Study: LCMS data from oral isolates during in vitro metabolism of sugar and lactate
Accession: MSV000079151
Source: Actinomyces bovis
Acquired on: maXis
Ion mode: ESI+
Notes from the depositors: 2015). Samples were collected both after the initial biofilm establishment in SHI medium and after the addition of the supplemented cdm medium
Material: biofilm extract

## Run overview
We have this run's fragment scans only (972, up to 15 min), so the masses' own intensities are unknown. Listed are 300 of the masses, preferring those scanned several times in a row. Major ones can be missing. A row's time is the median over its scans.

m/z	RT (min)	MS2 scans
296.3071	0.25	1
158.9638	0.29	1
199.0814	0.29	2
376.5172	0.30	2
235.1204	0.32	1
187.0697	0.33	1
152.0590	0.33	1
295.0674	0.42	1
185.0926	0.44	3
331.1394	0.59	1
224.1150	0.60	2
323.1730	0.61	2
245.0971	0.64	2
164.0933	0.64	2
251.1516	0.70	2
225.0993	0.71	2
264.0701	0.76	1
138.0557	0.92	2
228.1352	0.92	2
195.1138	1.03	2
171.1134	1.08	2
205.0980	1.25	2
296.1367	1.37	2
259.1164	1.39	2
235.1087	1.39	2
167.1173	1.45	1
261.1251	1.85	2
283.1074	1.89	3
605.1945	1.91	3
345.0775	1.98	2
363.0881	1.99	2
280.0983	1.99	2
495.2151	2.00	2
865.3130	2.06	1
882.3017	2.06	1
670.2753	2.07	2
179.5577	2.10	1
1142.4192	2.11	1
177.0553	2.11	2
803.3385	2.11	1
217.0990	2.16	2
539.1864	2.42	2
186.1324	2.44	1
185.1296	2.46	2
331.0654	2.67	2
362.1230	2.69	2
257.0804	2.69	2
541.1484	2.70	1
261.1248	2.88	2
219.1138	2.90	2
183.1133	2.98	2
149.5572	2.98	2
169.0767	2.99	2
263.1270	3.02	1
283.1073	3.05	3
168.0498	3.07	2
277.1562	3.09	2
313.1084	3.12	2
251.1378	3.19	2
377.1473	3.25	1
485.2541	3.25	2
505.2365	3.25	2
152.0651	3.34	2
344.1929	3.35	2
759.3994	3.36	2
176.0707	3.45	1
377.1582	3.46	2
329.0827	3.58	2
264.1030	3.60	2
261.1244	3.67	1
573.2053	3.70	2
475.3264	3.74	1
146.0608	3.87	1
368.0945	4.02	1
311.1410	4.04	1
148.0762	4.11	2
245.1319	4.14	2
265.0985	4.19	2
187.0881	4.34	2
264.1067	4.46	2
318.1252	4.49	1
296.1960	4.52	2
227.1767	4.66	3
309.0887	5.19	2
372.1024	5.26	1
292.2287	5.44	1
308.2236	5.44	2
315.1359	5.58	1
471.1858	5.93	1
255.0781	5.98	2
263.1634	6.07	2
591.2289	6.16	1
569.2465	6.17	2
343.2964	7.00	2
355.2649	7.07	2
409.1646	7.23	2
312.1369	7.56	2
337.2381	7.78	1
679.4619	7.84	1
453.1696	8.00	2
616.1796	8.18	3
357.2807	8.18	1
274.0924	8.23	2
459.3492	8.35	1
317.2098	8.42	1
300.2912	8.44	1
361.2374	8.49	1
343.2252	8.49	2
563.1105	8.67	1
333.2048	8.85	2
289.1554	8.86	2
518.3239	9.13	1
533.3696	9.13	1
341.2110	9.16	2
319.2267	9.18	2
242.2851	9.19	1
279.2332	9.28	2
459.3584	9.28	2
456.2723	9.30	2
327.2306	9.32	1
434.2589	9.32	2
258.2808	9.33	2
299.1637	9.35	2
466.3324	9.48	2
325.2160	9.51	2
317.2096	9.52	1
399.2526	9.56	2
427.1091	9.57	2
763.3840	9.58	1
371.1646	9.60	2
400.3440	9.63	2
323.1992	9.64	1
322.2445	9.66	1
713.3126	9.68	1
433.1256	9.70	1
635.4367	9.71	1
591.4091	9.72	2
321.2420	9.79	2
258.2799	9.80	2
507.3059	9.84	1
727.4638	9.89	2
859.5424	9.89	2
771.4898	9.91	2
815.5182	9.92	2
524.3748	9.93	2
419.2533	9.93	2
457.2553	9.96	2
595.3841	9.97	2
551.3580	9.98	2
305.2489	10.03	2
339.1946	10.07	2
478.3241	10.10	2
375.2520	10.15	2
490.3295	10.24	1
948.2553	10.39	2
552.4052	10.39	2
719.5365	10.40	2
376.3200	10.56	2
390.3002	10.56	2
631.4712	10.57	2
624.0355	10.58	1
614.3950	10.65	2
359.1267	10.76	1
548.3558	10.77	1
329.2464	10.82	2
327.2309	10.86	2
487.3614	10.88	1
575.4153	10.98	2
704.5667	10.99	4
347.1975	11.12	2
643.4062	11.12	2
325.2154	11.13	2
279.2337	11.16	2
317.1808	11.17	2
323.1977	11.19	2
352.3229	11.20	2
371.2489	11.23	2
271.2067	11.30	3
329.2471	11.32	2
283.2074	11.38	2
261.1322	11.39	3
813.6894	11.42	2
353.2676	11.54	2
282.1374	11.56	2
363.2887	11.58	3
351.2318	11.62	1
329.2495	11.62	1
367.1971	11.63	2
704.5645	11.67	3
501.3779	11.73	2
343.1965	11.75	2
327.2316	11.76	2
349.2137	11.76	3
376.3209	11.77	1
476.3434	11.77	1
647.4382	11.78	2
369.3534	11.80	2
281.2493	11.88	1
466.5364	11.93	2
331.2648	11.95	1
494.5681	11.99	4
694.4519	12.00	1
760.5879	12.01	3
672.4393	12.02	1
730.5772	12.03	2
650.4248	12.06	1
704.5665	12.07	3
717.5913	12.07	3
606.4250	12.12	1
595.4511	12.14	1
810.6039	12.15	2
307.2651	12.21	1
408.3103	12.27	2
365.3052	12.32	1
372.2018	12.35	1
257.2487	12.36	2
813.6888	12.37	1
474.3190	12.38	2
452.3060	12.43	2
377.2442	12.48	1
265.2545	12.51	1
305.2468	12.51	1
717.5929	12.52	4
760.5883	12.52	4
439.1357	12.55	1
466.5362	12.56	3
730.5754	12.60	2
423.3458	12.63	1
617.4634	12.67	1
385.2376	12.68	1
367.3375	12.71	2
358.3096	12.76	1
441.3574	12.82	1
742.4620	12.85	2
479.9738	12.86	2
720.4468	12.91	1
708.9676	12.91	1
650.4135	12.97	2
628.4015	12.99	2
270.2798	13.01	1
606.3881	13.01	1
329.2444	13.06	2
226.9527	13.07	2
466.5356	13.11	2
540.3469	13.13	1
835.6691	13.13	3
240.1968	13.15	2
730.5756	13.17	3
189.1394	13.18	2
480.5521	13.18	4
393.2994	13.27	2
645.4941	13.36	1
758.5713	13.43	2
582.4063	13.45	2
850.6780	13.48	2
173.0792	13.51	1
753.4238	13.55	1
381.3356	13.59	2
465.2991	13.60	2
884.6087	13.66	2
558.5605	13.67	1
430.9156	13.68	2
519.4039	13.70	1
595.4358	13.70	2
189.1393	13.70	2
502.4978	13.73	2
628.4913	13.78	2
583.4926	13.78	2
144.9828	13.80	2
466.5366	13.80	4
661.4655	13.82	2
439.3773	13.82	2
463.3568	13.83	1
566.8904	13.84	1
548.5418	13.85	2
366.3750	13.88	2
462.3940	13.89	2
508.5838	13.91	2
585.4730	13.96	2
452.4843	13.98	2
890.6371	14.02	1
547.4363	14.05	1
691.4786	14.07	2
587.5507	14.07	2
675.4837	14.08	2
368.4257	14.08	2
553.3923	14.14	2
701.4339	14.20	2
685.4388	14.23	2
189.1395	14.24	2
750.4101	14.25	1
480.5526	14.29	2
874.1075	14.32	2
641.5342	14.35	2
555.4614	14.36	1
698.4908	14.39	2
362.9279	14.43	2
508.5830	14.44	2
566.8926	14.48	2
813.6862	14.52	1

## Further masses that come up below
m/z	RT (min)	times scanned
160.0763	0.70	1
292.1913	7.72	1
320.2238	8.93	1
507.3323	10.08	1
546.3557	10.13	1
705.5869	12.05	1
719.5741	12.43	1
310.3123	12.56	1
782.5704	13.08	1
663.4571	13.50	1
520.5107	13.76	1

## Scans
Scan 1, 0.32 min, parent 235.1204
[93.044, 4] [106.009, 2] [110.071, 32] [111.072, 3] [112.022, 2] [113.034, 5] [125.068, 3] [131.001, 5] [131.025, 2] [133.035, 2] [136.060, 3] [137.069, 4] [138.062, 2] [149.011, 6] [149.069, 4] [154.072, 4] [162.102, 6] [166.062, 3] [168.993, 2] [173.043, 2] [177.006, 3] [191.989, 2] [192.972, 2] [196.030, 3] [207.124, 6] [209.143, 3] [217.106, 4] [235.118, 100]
[M+H]+ of C11H14N4O2; best candidate, uncertain: Cyclo(his-pro), O=C1C(Cc2cnc[nH]2)N=C(O)C2CCCN12. Estimated probability 0.61.
Possible structures for C11H14N4O2 [M+H]+ (probability):
- Cyclo(his-pro), O=C1C(Cc2cnc[nH]2)N=C(O)C2CCCN12: 0.61
- none of these: 0.39
Assigned peaks:
- 93.044 = C5H5N2+ (C6H10N2O2 lost)
- 110.071 = C5H8N3+ (C6H7NO2 lost)
- 113.034 = C4H5N2O2+ (C7H10N2 lost)
- 137.069 = C7H9N2O+ (C4H6N2O lost)
- 149.069 = C8H9N2O+ (C3H6N2O lost)
- 162.102 = C9H12N3+ (C2H3NO2 lost)
- 166.062 = C7H8N3O2+ (C4H7N lost)
- 207.124 = C10H15N4O+ (CO lost)
- 217.106 = C11H13N4O+ (H2O lost)
- 235.118 = precursor

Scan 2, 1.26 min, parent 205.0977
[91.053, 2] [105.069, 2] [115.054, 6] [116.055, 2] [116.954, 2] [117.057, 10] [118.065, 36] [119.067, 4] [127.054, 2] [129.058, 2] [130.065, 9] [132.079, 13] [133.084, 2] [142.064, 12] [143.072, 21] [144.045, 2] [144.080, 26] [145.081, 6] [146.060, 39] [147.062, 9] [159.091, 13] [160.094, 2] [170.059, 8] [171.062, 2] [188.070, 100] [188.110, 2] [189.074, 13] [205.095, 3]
Tryptophan, C11H12N2O2, [M+H]+, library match (level 2). SMILES NC(Cc1c[nH]c2ccccc12)C(=O)O. (Organoheterocyclic compounds > Indoles and derivatives).
Assigned peaks:
- 91.053 = C7H7+ (C4H6N2O2 lost)
- 115.054 = C9H7+ (C2H6N2O2 lost)
- 118.065 = C8H8N+ from *c1c[nH]c2ccccc12
- 130.065 = C9H8N+ indolylmethyl (quinolinium)
- 132.079 = C9H10N+ from *Cc1c[nH]c2ccccc12
- 142.064 = C10H8N+ (CH5NO2 lost)
- 144.080 = C10H10N+ (CH3NO2 lost)
- 146.060 = C9H8NO+ (C2H5NO lost)
- 159.091 = C10H11N2+ tryptophan immonium
- 170.059 = C11H8NO+ (H2O + NH3 lost)
- 188.070 = C11H10NO2+ (NH3 lost)
- 205.095 = precursor

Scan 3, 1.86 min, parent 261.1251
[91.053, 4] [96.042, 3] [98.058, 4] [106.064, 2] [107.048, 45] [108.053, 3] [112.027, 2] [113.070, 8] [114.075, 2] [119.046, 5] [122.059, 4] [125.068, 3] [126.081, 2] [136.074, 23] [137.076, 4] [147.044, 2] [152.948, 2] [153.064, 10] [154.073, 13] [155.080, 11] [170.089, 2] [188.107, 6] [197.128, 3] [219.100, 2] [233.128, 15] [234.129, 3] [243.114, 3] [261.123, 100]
Formula C14H16N2O3, ion [M+H]+. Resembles cyclo(tyrosyl-prolyl) (C1(=O)NC(Cc2ccc(O)cc2)C(=O)N2CCCC12) but not peak for peak; possibly an isomer. (Carboxylic acids and derivatives).
Assigned peaks:
- 91.053 = C7H7+ (C7H10N2O3 lost)
- 98.058 = C5H8NO+ (C9H9NO2 lost)
- 107.048 = C7H7O+ (C7H10N2O2 lost)
- 113.070 = C5H9N2O+ (C9H8O2 lost)
- 119.046 = C3H7N2O3+ (C11H10 lost)
- 122.059 = C7H8NO+ (C7H9NO2 lost)
- 136.074 = C8H10NO+ (C6H7NO2 lost)
- 147.044 = C9H7O2+ (C5H10N2O lost)
- 153.064 = C7H9N2O2+ (C7H8O lost)
- 155.080 = C7H11N2O2+ (C7H6O lost)
- 188.107 = C12H14NO+ (C2H3NO2 lost)
- 233.128 = C13H17N2O2+ (CO lost)
- 261.123 = precursor

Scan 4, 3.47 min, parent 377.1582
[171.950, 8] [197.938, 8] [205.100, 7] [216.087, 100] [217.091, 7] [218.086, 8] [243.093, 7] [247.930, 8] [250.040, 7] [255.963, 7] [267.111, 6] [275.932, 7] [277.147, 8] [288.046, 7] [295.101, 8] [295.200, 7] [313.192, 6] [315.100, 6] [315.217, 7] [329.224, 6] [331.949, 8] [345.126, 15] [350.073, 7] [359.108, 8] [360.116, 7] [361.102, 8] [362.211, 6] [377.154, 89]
[M+H]+ of C16H20N6O5; best candidate, uncertain: COC(=O)NC(CCc1c(C)nc2n(C)c3nc[nH]c3c(=O)n12)C(=O)OC. This scan alone may not settle the call. Estimated probability 0.62.
Possible structures for C16H20N6O5 [M+H]+ (probability):
- COC(=O)NC(CCc1c(C)nc2n(C)c3nc[nH]c3c(=O)n12)C(=O)OC: 0.62
- none of these: 0.38
Assigned peaks:
- 218.086 = C6H12N5O4+ (C10H9NO lost)
- 295.101 = C12H15N4O5+ (C4H6N2 lost)
- 345.126 = C15H17N6O4+ (CH4O lost)
- 377.154 = precursor

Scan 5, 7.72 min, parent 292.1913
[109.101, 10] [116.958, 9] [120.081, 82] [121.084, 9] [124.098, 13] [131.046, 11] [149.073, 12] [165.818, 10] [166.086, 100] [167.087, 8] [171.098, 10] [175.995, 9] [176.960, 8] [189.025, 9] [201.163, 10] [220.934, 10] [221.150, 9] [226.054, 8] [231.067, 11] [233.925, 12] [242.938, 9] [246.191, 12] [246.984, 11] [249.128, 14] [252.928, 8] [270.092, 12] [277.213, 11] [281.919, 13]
[M+H]+ of C17H25NO3; probably Phe-C8:0, CCCCCCCC(=O)NC(Cc1ccccc1)C(=O)O or a near isomer. Estimated probability 0.75. Class: Carboxylic acids and derivatives.
Possible structures for C17H25NO3 [M+H]+ (probability):
- Phe-C8:0, CCCCCCCC(=O)NC(Cc1ccccc1)C(=O)O: 0.43
- 2-[(3-ethyl-4-methylpentanoyl)amino]-3-phenylpropanoic acid, CCC(CC(=O)NC(Cc1ccccc1)C(=O)O)C(C)C: 0.05
- 2-(5,5-dimethylhexanoylamino)-3-phenylpropanoic acid, CC(C)(C)CCCC(=O)NC(Cc1ccccc1)C(=O)O: 0.03
- none of these: 0.49
Assigned peaks:
- 109.101 = C8H13+ (C9H13NO3 lost)
- 120.081 = C8H10N+ (C9H16O3 lost)
- 166.086 = C9H12NO2+ (C8H14O lost)
- 201.163 = C15H21+ (C2H5NO3 lost)

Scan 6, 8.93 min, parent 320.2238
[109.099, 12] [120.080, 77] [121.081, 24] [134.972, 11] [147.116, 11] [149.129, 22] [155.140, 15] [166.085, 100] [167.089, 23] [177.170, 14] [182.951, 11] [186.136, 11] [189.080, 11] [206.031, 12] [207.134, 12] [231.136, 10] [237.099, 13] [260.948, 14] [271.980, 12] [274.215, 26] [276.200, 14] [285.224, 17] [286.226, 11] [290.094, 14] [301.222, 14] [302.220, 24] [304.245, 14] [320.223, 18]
[M+H]+ of C19H29NO3; probably Phe-C10:0, CCCCCCCCCC(=O)NC(Cc1ccccc1)C(=O)O or a near isomer. Much of the strong signal is not assigned to this ion.

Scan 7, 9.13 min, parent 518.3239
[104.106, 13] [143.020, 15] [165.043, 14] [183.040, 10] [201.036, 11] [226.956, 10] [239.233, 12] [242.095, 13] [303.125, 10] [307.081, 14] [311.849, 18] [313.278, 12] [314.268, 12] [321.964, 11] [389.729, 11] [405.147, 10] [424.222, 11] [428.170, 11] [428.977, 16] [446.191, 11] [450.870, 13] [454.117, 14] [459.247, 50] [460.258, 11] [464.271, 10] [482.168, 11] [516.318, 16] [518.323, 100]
Tentatively the lipid LPC 16:0 (C24H50NO7P, [M+Na]+).

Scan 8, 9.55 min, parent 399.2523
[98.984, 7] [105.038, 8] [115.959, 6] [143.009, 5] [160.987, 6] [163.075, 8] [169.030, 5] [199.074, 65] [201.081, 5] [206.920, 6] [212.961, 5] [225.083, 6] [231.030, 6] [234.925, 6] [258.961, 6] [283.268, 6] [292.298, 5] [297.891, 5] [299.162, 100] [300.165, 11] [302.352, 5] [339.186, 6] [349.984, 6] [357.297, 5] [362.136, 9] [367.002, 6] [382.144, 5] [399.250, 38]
[M+H]+ of C18H39O7P; a weak lead is Tri(butoxyethyl)phosphate, CCCCOCCOP(=O)(OCCOCCCC)OCCOCCCC or something close to it. Estimated probability 0.69. Class: Organic phosphoric acids and derivatives.
Possible structures for C18H39O7P [M+H]+ (probability):
- Tri(butoxyethyl)phosphate, CCCCOCCOP(=O)(OCCOCCCC)OCCOCCCC: 0.64
- tris[1-(2-methylpropoxy)ethyl] phosphate, CC(C)COC(C)OP(=O)(OC(C)OCC(C)C)OC(C)OCC(C)C: 0.12
- none of these: 0.24
Assigned peaks:
- 98.984 = H4O4P+
- 143.009 = C2H8O5P+
- 163.075 = C10H11O2+
- 299.162 = C12H28O6P+ (C6H12O lost)
- 399.250 = precursor

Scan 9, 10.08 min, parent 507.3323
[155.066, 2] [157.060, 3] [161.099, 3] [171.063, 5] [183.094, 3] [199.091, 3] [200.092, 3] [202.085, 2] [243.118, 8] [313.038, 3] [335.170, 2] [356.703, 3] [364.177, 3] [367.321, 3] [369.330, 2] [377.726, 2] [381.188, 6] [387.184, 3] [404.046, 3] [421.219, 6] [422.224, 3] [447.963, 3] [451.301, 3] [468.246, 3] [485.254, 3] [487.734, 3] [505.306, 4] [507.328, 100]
[M+H]+ of C29H46O7; best candidate, uncertain: CCCCCCCC(=O)OC1CCC2(C)OC2C(O)C2=C(C)C(=O)OC2(OC)CC(C)=CCCC1C.

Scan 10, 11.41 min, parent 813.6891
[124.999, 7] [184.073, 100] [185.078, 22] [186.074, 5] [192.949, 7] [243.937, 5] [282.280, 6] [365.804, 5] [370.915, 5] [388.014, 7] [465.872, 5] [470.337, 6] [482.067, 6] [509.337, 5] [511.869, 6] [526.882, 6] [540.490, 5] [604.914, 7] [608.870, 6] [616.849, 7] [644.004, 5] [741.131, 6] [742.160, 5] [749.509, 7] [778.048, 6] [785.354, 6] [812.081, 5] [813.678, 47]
sphingomyelin; SM 42:2;O2; C47H93N2O6P; [M+H]+.
Assigned peaks:
- 282.280 = C18H36NO+
- 470.337 = C26H49NO4P+
- 813.678 = precursor

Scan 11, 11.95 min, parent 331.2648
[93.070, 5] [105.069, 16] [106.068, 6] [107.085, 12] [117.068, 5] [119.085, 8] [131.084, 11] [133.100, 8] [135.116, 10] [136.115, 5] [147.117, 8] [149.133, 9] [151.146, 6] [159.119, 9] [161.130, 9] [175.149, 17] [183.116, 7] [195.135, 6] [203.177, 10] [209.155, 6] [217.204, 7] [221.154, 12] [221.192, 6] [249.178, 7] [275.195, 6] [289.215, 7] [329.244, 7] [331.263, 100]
Probably FA 22:5, C22H34O2, as [M+H]+. Estimated probability 0.75.
Assigned peaks:
- 93.070 = C7H9+
- 105.069 = C8H9+
- 107.085 = C8H11+
- 117.068 = C9H9+
- 119.085 = C9H11+
- 131.084 = C10H11+
- 133.100 = C10H13+ (C12H22O2 lost)
- 135.116 = C10H15+ (C12H20O2 lost)
- 147.117 = C11H15+ (C11H20O2 lost)
- 149.133 = C11H17+ (C11H18O2 lost)
- 161.130 = C12H17+ (C10H18O2 lost)
- 175.149 = C13H19+ (C9H16O2 lost)
- 195.135 = C12H19O2+ (C10H16 lost)
- 203.177 = C15H23+ (C7H12O2 lost)
- 209.155 = C13H21O2+ (C9H14 lost)
- 221.154 = C14H21O2+ (C8H14 lost)
- 221.192 = C15H25O+ (C7H10O lost)
- 289.215 = C19H29O2+ (C3H6 lost)
- 331.263 = precursor

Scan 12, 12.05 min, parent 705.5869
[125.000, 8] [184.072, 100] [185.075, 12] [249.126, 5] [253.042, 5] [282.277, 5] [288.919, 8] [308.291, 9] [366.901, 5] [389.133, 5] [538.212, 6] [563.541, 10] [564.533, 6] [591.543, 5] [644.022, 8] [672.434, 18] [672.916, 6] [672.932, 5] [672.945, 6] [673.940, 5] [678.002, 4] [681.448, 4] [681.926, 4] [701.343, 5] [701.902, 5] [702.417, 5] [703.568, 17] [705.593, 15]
Tentatively the lipid SM 34:0;O2 (C39H81N2O6P, [M+H]+). Estimated probability 0.58.
Assigned peaks:
- 184.072 = C5H15NO4P+
- 282.277 = C18H36NO+
- 308.291 = C20H38NO+
- 564.533 = C36H70NO3+
- 705.593 = precursor

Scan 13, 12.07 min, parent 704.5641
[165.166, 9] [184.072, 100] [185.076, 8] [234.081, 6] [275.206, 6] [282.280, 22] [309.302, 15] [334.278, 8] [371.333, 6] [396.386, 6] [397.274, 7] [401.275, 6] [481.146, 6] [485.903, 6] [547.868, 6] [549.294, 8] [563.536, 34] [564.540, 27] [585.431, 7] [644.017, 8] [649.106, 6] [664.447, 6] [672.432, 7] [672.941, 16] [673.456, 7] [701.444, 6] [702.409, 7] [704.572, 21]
Level 3: PC O-31:1 | C39H78NO7P | [M+H]+.
Assigned peaks:
- 184.072 = C5H15NO4P+
- 282.280 = C18H36NO+
- 371.333 = C26H43O+
- 397.274 = C19H42O6P+
- 563.536 = C37H71O3+ (C2H8NO4P lost)

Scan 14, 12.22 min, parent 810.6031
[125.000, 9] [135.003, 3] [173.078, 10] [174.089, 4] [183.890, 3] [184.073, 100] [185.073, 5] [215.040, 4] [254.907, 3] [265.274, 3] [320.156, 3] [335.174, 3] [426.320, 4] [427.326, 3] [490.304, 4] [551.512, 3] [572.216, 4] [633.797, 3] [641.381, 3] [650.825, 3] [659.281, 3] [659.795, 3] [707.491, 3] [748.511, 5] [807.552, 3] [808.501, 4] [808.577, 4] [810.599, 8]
phosphatidylcholine; PC 38:4; C46H84NO8P; [M+H]+.
Assigned peaks:
- 125.000 = C2H6O4P+
- 184.073 = C5H15NO4P+
- 810.599 = precursor

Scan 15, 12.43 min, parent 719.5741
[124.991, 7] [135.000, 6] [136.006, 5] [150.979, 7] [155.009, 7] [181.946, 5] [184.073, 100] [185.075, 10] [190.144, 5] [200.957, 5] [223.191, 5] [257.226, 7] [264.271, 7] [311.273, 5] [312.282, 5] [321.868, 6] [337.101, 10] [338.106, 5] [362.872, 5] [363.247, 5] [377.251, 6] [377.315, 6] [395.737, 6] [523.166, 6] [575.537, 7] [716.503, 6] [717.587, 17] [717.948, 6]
Tentatively the lipid SM 34:0;O4 (C39H81N2O8P, [M+H-H2O]+). Estimated probability 0.58.
Assigned peaks:
- 150.979 = C3H4O5P+
- 181.946 = C2HNO7P+
- 190.144 = C9H20NO3+
- 257.226 = C19H29+
- 264.271 = C18H34N+
- 311.273 = C23H35+

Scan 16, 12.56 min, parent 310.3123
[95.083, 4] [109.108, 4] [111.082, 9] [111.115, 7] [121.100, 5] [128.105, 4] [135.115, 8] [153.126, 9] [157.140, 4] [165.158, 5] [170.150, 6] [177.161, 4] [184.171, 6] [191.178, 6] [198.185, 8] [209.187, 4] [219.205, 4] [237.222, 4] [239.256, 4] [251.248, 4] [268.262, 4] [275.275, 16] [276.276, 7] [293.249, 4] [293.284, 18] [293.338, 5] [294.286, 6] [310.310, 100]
Probably FA 20:1 amide, C20H39NO, as [M+H]+. Estimated probability 0.75.
Assigned peaks:
- 95.083 = C7H11+
- 111.115 = C8H15+ (C12H25NO lost)
- 121.100 = C9H13+
- 128.105 = C7H14NO+ (C13H26 lost)
- 135.115 = C10H15+
- 153.126 = C10H17O+ (C10H23N lost)
- 184.171 = C11H22NO+ (C9H18 lost)
- 198.185 = C12H24NO+ (C8H16 lost)
- 209.187 = C14H25O+ (C6H15N lost)
- 237.222 = C16H29O+ (C4H11N lost)
- 268.262 = C17H34NO+ (C3H6 lost)
- 275.275 = C20H35+ (H2O + NH3 lost)
- 293.284 = C20H37O+ (NH3 lost)
- 310.310 = precursor

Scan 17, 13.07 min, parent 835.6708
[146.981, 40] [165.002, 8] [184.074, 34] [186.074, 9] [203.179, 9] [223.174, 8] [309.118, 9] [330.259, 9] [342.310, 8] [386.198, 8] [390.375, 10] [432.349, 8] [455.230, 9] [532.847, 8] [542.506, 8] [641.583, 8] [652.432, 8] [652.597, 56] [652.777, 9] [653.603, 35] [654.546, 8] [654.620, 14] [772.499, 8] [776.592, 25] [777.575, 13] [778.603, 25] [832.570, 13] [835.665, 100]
Probably SM 44:4;O3, C49H93N2O7P, as [M+H-H2O]+. Estimated probability 0.75.
Assigned peaks:
- 203.179 = C15H23+
- 390.375 = C26H48NO+
- 432.349 = C27H46NO3+
- 654.620 = C44H80NO2+ (C5H12NO4P lost)
- 776.592 = C46H83NO6P+ (C3H9N lost)
- 778.603 = C46H85NO6P+ (C3H7N lost)
- 835.665 = precursor

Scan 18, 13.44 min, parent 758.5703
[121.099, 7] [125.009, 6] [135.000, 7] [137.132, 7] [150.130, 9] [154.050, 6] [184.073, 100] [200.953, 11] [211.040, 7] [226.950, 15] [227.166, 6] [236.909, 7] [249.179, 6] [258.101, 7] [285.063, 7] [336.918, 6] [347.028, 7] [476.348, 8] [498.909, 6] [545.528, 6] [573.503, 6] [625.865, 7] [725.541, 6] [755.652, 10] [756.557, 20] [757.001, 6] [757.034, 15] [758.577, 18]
[M+H]+ of PC 34:2, C42H80NO8P (rule-based lipid annotation).
Assigned peaks:
- 137.132 = C10H17+
- 154.050 = C7H8NO3+
- 184.073 = C5H15NO4P+
- 211.040 = C13H7O3+
- 476.348 = C25H51NO5P+
- 545.528 = C37H69O2+

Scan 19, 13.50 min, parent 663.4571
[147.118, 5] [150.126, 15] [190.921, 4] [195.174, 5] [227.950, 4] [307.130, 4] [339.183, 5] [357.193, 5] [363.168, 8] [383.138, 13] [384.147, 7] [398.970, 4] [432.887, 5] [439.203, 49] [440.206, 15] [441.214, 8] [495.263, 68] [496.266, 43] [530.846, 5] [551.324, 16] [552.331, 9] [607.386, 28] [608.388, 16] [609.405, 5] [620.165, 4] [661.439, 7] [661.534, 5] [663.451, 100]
[M+H]+ of C42H63O4P, probably Tris(2,4-di-tert-butylphenyl)phosphate, CC(C)(C)c1ccc(OP(=O)(Oc2ccc(C(C)(C)C)cc2C(C)(C)C)Oc2ccc(C(C)(C)C)cc2C(C)(C)C)c(C(C)(C)C)c1. Estimated probability 0.79. Class: Organic phosphoric acids and derivatives.
Possible structures for C42H63O4P [M+H]+ (probability):
- Tris(2,4-di-tert-butylphenyl)phosphate, CC(C)(C)c1ccc(OP(=O)(Oc2ccc(C(C)(C)C)cc2C(C)(C)C)Oc2ccc(C(C)(C)C)cc2C(C)(C)C)c(C(C)(C)C)c1: 0.79
- none of these: 0.21
Assigned peaks:
- 147.118 = C11H15+
- 195.174 = C13H23O+
- 363.168 = C20H28O4P+
- 383.138 = C22H24O4P+
- 439.203 = C26H32O4P+
- 441.214 = C26H34O4P+
- 495.263 = C30H40O4P+ (C12H24 lost)
- 551.324 = C34H48O4P+ (C8H16 lost)
- 607.386 = C38H56O4P+ (C4H8 lost)
- 609.405 = C38H58O4P+ (C4H6 lost)
- 663.451 = precursor

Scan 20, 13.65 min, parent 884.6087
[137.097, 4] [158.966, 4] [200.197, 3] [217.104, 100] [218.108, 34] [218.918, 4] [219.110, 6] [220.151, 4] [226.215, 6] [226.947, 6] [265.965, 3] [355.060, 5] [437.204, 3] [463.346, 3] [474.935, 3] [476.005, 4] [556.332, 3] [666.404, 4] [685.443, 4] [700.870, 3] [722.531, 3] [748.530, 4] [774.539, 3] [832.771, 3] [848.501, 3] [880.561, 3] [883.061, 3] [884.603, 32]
Tentatively the lipid Hex2Cer 34:1;O2 (C46H87NO13, [M+Na]+). Another ion of the same compound would help confirm this. Estimated probability 0.64.
Assigned peaks:
- 226.215 = C14H28NO+
- 884.603 = precursor

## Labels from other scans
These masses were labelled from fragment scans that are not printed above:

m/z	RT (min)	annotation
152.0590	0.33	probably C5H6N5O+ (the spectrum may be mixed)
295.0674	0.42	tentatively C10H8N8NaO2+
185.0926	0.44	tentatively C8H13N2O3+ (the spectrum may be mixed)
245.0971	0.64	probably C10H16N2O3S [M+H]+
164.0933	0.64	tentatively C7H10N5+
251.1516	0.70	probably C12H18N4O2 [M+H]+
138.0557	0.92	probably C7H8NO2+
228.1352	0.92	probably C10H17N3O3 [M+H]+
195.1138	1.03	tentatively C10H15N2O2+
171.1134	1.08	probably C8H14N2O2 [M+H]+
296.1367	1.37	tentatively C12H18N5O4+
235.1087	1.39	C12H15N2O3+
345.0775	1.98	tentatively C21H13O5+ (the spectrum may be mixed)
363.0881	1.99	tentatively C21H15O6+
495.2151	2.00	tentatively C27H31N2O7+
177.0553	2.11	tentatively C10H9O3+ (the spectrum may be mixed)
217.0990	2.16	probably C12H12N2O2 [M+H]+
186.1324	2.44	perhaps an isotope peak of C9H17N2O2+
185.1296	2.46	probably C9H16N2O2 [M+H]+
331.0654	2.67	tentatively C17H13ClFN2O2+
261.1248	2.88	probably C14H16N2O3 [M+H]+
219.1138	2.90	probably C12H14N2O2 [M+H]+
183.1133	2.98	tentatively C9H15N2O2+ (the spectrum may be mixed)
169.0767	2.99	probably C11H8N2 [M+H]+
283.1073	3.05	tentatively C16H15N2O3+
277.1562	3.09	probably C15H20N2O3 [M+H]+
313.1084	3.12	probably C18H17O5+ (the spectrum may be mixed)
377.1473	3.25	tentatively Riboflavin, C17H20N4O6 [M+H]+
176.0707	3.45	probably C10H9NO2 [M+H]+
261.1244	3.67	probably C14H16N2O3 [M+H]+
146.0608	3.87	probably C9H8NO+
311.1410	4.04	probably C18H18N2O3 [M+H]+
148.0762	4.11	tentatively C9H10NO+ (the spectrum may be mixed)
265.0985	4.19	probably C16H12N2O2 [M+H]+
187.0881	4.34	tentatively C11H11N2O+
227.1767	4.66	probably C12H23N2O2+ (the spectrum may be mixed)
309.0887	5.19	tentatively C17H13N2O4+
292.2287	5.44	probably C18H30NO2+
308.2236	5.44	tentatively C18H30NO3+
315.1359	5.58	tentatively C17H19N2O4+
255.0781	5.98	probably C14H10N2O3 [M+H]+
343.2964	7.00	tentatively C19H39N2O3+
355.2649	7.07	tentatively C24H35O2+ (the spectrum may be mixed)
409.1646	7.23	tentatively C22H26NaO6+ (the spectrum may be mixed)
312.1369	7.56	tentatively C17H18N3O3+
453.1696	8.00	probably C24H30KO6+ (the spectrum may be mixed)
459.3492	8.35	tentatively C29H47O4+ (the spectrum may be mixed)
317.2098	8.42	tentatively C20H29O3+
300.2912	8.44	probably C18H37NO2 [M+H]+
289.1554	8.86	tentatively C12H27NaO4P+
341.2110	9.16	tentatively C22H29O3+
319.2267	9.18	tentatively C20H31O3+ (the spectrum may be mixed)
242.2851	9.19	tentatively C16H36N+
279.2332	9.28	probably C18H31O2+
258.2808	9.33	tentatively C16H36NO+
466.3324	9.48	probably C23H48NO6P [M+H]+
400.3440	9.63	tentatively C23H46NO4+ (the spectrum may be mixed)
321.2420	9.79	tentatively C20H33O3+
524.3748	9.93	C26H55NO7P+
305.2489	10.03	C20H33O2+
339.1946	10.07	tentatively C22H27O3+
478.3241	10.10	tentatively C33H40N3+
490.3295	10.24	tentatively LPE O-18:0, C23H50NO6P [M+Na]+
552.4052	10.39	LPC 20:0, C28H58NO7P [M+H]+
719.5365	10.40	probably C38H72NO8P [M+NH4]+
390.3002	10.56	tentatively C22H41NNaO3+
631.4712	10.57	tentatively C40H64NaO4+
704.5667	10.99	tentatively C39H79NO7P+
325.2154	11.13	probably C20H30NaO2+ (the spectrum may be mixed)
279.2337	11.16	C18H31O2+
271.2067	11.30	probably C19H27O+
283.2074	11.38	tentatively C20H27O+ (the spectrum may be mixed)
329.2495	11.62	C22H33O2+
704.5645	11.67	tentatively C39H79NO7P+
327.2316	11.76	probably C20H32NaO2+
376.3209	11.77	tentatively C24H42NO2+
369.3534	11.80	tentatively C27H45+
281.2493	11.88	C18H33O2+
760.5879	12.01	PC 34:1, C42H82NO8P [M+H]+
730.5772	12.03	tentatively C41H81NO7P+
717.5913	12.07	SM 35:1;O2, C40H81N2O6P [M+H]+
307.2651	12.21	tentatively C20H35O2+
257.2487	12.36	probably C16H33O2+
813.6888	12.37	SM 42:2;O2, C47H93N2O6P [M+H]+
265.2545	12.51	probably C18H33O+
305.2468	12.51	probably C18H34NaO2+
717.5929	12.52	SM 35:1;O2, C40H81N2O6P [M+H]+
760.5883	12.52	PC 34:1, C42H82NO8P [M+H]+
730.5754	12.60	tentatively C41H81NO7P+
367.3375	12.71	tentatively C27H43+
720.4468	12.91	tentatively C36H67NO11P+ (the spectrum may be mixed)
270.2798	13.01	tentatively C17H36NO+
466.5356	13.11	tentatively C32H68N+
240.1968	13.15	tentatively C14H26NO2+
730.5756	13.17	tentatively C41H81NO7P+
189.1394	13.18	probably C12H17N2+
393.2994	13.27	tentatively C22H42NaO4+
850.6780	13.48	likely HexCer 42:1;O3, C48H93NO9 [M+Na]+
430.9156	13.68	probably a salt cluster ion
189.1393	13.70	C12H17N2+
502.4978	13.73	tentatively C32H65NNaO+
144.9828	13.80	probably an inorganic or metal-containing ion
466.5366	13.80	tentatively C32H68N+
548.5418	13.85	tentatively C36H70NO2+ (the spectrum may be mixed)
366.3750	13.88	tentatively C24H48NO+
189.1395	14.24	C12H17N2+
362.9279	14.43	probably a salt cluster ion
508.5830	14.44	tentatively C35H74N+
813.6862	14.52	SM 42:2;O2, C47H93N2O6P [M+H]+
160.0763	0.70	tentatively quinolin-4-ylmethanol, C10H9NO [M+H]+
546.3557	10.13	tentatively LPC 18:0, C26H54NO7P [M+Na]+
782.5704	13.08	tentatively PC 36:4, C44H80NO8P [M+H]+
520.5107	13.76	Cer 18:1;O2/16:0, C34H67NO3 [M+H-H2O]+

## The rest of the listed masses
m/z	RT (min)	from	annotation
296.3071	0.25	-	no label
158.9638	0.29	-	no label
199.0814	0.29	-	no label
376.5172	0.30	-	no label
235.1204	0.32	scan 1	tentatively Cyclo(his-pro), C11H14N4O2 [M+H]+
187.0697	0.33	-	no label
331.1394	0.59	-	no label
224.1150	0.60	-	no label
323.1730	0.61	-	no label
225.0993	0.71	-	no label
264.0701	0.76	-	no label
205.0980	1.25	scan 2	putatively Tryptophan, C11H12N2O2 [M+H]+
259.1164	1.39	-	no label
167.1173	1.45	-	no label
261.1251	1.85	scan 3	tentatively cyclo(tyrosyl-prolyl) or an isomer, C14H16N2O3 [M+H]+
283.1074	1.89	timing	probably [M+Na]+ of the molecule that gives 261.1251 (tentatively cyclo(tyrosyl-prolyl) or an isomer)
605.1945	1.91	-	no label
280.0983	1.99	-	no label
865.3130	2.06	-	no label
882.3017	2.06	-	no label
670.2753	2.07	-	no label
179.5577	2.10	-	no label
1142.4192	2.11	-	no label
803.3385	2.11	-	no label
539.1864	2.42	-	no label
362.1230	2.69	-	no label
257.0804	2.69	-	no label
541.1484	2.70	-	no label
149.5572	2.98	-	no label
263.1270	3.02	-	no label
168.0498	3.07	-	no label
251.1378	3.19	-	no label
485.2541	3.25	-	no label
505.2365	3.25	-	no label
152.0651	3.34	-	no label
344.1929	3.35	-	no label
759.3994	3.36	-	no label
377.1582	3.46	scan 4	tentatively COC(=O)NC(CCc1c(C)nc2n(C)c3nc[nH]c3c(=O)n12)C(=O)OC, C16H20N6O5 [M+H]+
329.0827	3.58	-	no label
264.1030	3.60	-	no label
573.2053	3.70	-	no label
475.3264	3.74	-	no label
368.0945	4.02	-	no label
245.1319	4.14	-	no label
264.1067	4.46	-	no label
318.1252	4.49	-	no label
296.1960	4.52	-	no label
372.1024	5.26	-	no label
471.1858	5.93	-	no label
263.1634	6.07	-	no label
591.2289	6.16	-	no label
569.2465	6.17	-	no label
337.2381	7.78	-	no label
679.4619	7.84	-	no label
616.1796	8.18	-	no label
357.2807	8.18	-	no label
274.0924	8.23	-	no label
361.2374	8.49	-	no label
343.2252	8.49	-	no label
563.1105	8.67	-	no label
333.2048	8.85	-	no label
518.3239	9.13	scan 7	tentatively LPC 16:0, C24H50NO7P [M+Na]+
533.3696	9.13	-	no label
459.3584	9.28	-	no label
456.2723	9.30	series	probably an ethoxylated polymer, in a series 44.026 Da apart in neutral mass
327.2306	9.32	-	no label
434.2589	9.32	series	probably an ethoxylated polymer, in a series 44.026 Da apart in neutral mass
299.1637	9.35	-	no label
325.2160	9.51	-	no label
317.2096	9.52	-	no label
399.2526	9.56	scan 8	tentatively Tri(butoxyethyl)phosphate or an isomer, C18H39O7P [M+H]+, usually a lab contaminant
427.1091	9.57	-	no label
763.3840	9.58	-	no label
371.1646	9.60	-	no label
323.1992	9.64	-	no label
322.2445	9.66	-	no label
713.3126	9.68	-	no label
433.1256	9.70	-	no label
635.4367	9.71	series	probably an ethoxylated polymer, in a series 44.026 Da apart in neutral mass
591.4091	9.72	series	probably an ethoxylated polymer, in a series 44.026 Da apart in neutral mass
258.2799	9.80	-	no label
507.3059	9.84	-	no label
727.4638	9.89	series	probably an ethoxylated polymer, in a series 44.026 Da apart in neutral mass
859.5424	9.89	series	probably an ethoxylated polymer, in a series 44.026 Da apart in neutral mass
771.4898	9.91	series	probably an ethoxylated polymer, in a series 44.026 Da apart in neutral mass
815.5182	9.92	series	probably an ethoxylated polymer, in a series 44.026 Da apart in neutral mass
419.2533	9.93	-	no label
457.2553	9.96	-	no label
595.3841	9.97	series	probably an ethoxylated polymer, in a series 44.026 Da apart in neutral mass
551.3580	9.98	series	probably an ethoxylated polymer, in a series 44.026 Da apart in neutral mass
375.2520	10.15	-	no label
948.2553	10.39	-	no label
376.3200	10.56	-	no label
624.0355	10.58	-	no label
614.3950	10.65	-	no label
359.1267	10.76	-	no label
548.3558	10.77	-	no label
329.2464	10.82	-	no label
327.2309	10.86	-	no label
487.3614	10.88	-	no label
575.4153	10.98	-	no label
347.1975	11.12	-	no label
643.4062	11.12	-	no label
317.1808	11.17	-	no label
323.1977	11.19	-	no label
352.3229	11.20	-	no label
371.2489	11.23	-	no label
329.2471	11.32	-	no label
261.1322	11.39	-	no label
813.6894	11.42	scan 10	SM 42:2;O2, C47H93N2O6P [M+H]+
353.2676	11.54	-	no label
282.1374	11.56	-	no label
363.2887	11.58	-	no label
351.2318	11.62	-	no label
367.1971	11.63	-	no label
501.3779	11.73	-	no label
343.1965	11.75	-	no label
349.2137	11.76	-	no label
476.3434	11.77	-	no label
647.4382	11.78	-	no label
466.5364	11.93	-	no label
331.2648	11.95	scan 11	likely FA 22:5, C22H34O2 [M+H]+
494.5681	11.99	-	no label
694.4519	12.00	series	probably an ethoxylated polymer, in a series 44.026 Da apart in neutral mass
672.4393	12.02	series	probably an ethoxylated polymer, in a series 44.026 Da apart in neutral mass
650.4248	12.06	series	probably an ethoxylated polymer, in a series 44.026 Da apart in neutral mass
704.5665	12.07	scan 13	PC O-31:1, C39H78NO7P [M+H]+
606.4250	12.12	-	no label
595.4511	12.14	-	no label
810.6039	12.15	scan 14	PC 38:4, C46H84NO8P [M+H]+
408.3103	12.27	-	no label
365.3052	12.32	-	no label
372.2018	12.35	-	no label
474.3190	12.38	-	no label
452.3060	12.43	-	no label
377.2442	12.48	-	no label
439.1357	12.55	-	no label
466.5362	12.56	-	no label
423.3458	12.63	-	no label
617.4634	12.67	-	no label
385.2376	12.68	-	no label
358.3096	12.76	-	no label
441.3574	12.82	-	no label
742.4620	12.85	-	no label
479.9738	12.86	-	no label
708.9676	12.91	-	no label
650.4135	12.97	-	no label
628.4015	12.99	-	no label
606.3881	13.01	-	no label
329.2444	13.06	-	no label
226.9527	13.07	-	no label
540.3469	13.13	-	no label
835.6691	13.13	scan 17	likely SM 44:4;O3, C49H93N2O7P [M+H-H2O]+
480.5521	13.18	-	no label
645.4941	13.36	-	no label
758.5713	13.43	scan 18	PC 34:2, C42H80NO8P [M+H]+
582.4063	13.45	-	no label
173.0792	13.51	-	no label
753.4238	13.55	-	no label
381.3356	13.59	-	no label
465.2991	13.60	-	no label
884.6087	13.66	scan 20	tentatively Hex2Cer 34:1;O2, C46H87NO13 [M+Na]+
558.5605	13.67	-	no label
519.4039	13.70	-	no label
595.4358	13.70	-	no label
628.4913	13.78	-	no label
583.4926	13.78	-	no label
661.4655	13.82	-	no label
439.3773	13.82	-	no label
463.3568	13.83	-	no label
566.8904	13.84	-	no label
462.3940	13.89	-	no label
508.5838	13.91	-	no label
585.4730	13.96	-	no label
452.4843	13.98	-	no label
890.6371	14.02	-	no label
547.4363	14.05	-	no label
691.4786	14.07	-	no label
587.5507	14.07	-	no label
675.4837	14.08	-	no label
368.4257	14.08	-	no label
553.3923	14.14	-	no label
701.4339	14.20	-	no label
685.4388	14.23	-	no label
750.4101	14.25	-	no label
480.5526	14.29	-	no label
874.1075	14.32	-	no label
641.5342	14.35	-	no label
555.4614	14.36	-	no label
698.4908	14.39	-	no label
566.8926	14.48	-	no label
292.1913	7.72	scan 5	likely Phe-C8:0 or an isomer, C17H25NO3 [M+H]+
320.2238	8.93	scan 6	likely Phe-C10:0 or an isomer, C19H29NO3 [M+H]+ (the spectrum may be mixed)
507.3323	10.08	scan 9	tentatively CCCCCCCC(=O)OC1CCC2(C)OC2C(O)C2=C(C)C(=O)OC2(OC)CC(C)=CCCC1C, C29H46O7 [M+H]+, though it lies in a PEG-type series
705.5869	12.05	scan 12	tentatively SM 34:0;O2, C39H81N2O6P [M+H]+
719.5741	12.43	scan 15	tentatively SM 34:0;O4, C39H81N2O8P [M+H-H2O]+
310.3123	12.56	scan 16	likely FA 20:1 amide, C20H39NO [M+H]+
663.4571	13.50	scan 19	likely Tris(2,4-di-tert-butylphenyl)phosphate, C42H63O4P [M+H]+, usually a lab contaminant

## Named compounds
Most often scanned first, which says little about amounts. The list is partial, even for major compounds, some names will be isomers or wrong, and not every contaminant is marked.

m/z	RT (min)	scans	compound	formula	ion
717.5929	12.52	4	SM 35:1;O2	C40H81N2O6P	[M+H]+
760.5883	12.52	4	PC 34:1	C42H82NO8P	[M+H]+
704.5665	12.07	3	PC O-31:1	C39H78NO7P	[M+H]+
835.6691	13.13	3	likely SM 44:4;O3	C49H93N2O7P	[M+H-H2O]+
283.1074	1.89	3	tentatively cyclo(tyrosyl-prolyl) or an isomer	C14H16N2O3	probably [M+Na]+
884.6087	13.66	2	tentatively Hex2Cer 34:1;O2	C46H87NO13	[M+Na]+
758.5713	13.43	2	PC 34:2	C42H80NO8P	[M+H]+
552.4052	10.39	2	LPC 20:0	C28H58NO7P	[M+H]+
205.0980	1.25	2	putatively Tryptophan	C11H12N2O2	[M+H]+
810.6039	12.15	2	PC 38:4	C46H84NO8P	[M+H]+
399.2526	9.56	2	tentatively Tri(butoxyethyl)phosphate or an isomer, usually a lab contaminant	C18H39O7P	[M+H]+
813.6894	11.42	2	SM 42:2;O2	C47H93N2O6P	[M+H]+
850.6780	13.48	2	likely HexCer 42:1;O3	C48H93NO9	[M+Na]+
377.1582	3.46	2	tentatively COC(=O)NC(CCc1c(C)nc2n(C)c3nc[nH]c3c(=O)n12)C(=O)OC	C16H20N6O5	[M+H]+
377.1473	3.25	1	tentatively Riboflavin	C17H20N4O6	[M+H]+
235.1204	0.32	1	tentatively Cyclo(his-pro)	C11H14N4O2	[M+H]+
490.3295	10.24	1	tentatively LPE O-18:0	C23H50NO6P	[M+Na]+
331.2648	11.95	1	likely FA 22:5	C22H34O2	[M+H]+
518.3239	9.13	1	tentatively LPC 16:0	C24H50NO7P	[M+Na]+
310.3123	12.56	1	likely FA 20:1 amide	C20H39NO	[M+H]+
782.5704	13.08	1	tentatively PC 36:4	C44H80NO8P	[M+H]+
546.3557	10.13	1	tentatively LPC 18:0	C26H54NO7P	[M+Na]+
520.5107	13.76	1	Cer 18:1;O2/16:0	C34H67NO3	[M+H-H2O]+
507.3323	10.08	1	tentatively CCCCCCCC(=O)OC1CCC2(C)OC2C(O)C2=C(C)C(=O)OC2(OC)CC(C)=CCCC1C	C29H46O7	[M+H]+
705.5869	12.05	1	tentatively SM 34:0;O2	C39H81N2O6P	[M+H]+
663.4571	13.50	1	likely Tris(2,4-di-tert-butylphenyl)phosphate, usually a lab contaminant	C42H63O4P	[M+H]+
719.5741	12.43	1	tentatively SM 34:0;O4	C39H81N2O8P	[M+H-H2O]+
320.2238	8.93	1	likely Phe-C10:0 or an isomer (the spectrum may be mixed)	C19H29NO3	[M+H]+
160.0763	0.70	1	tentatively quinolin-4-ylmethanol	C10H9NO	[M+H]+
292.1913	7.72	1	likely Phe-C8:0 or an isomer	C17H25NO3	[M+H]+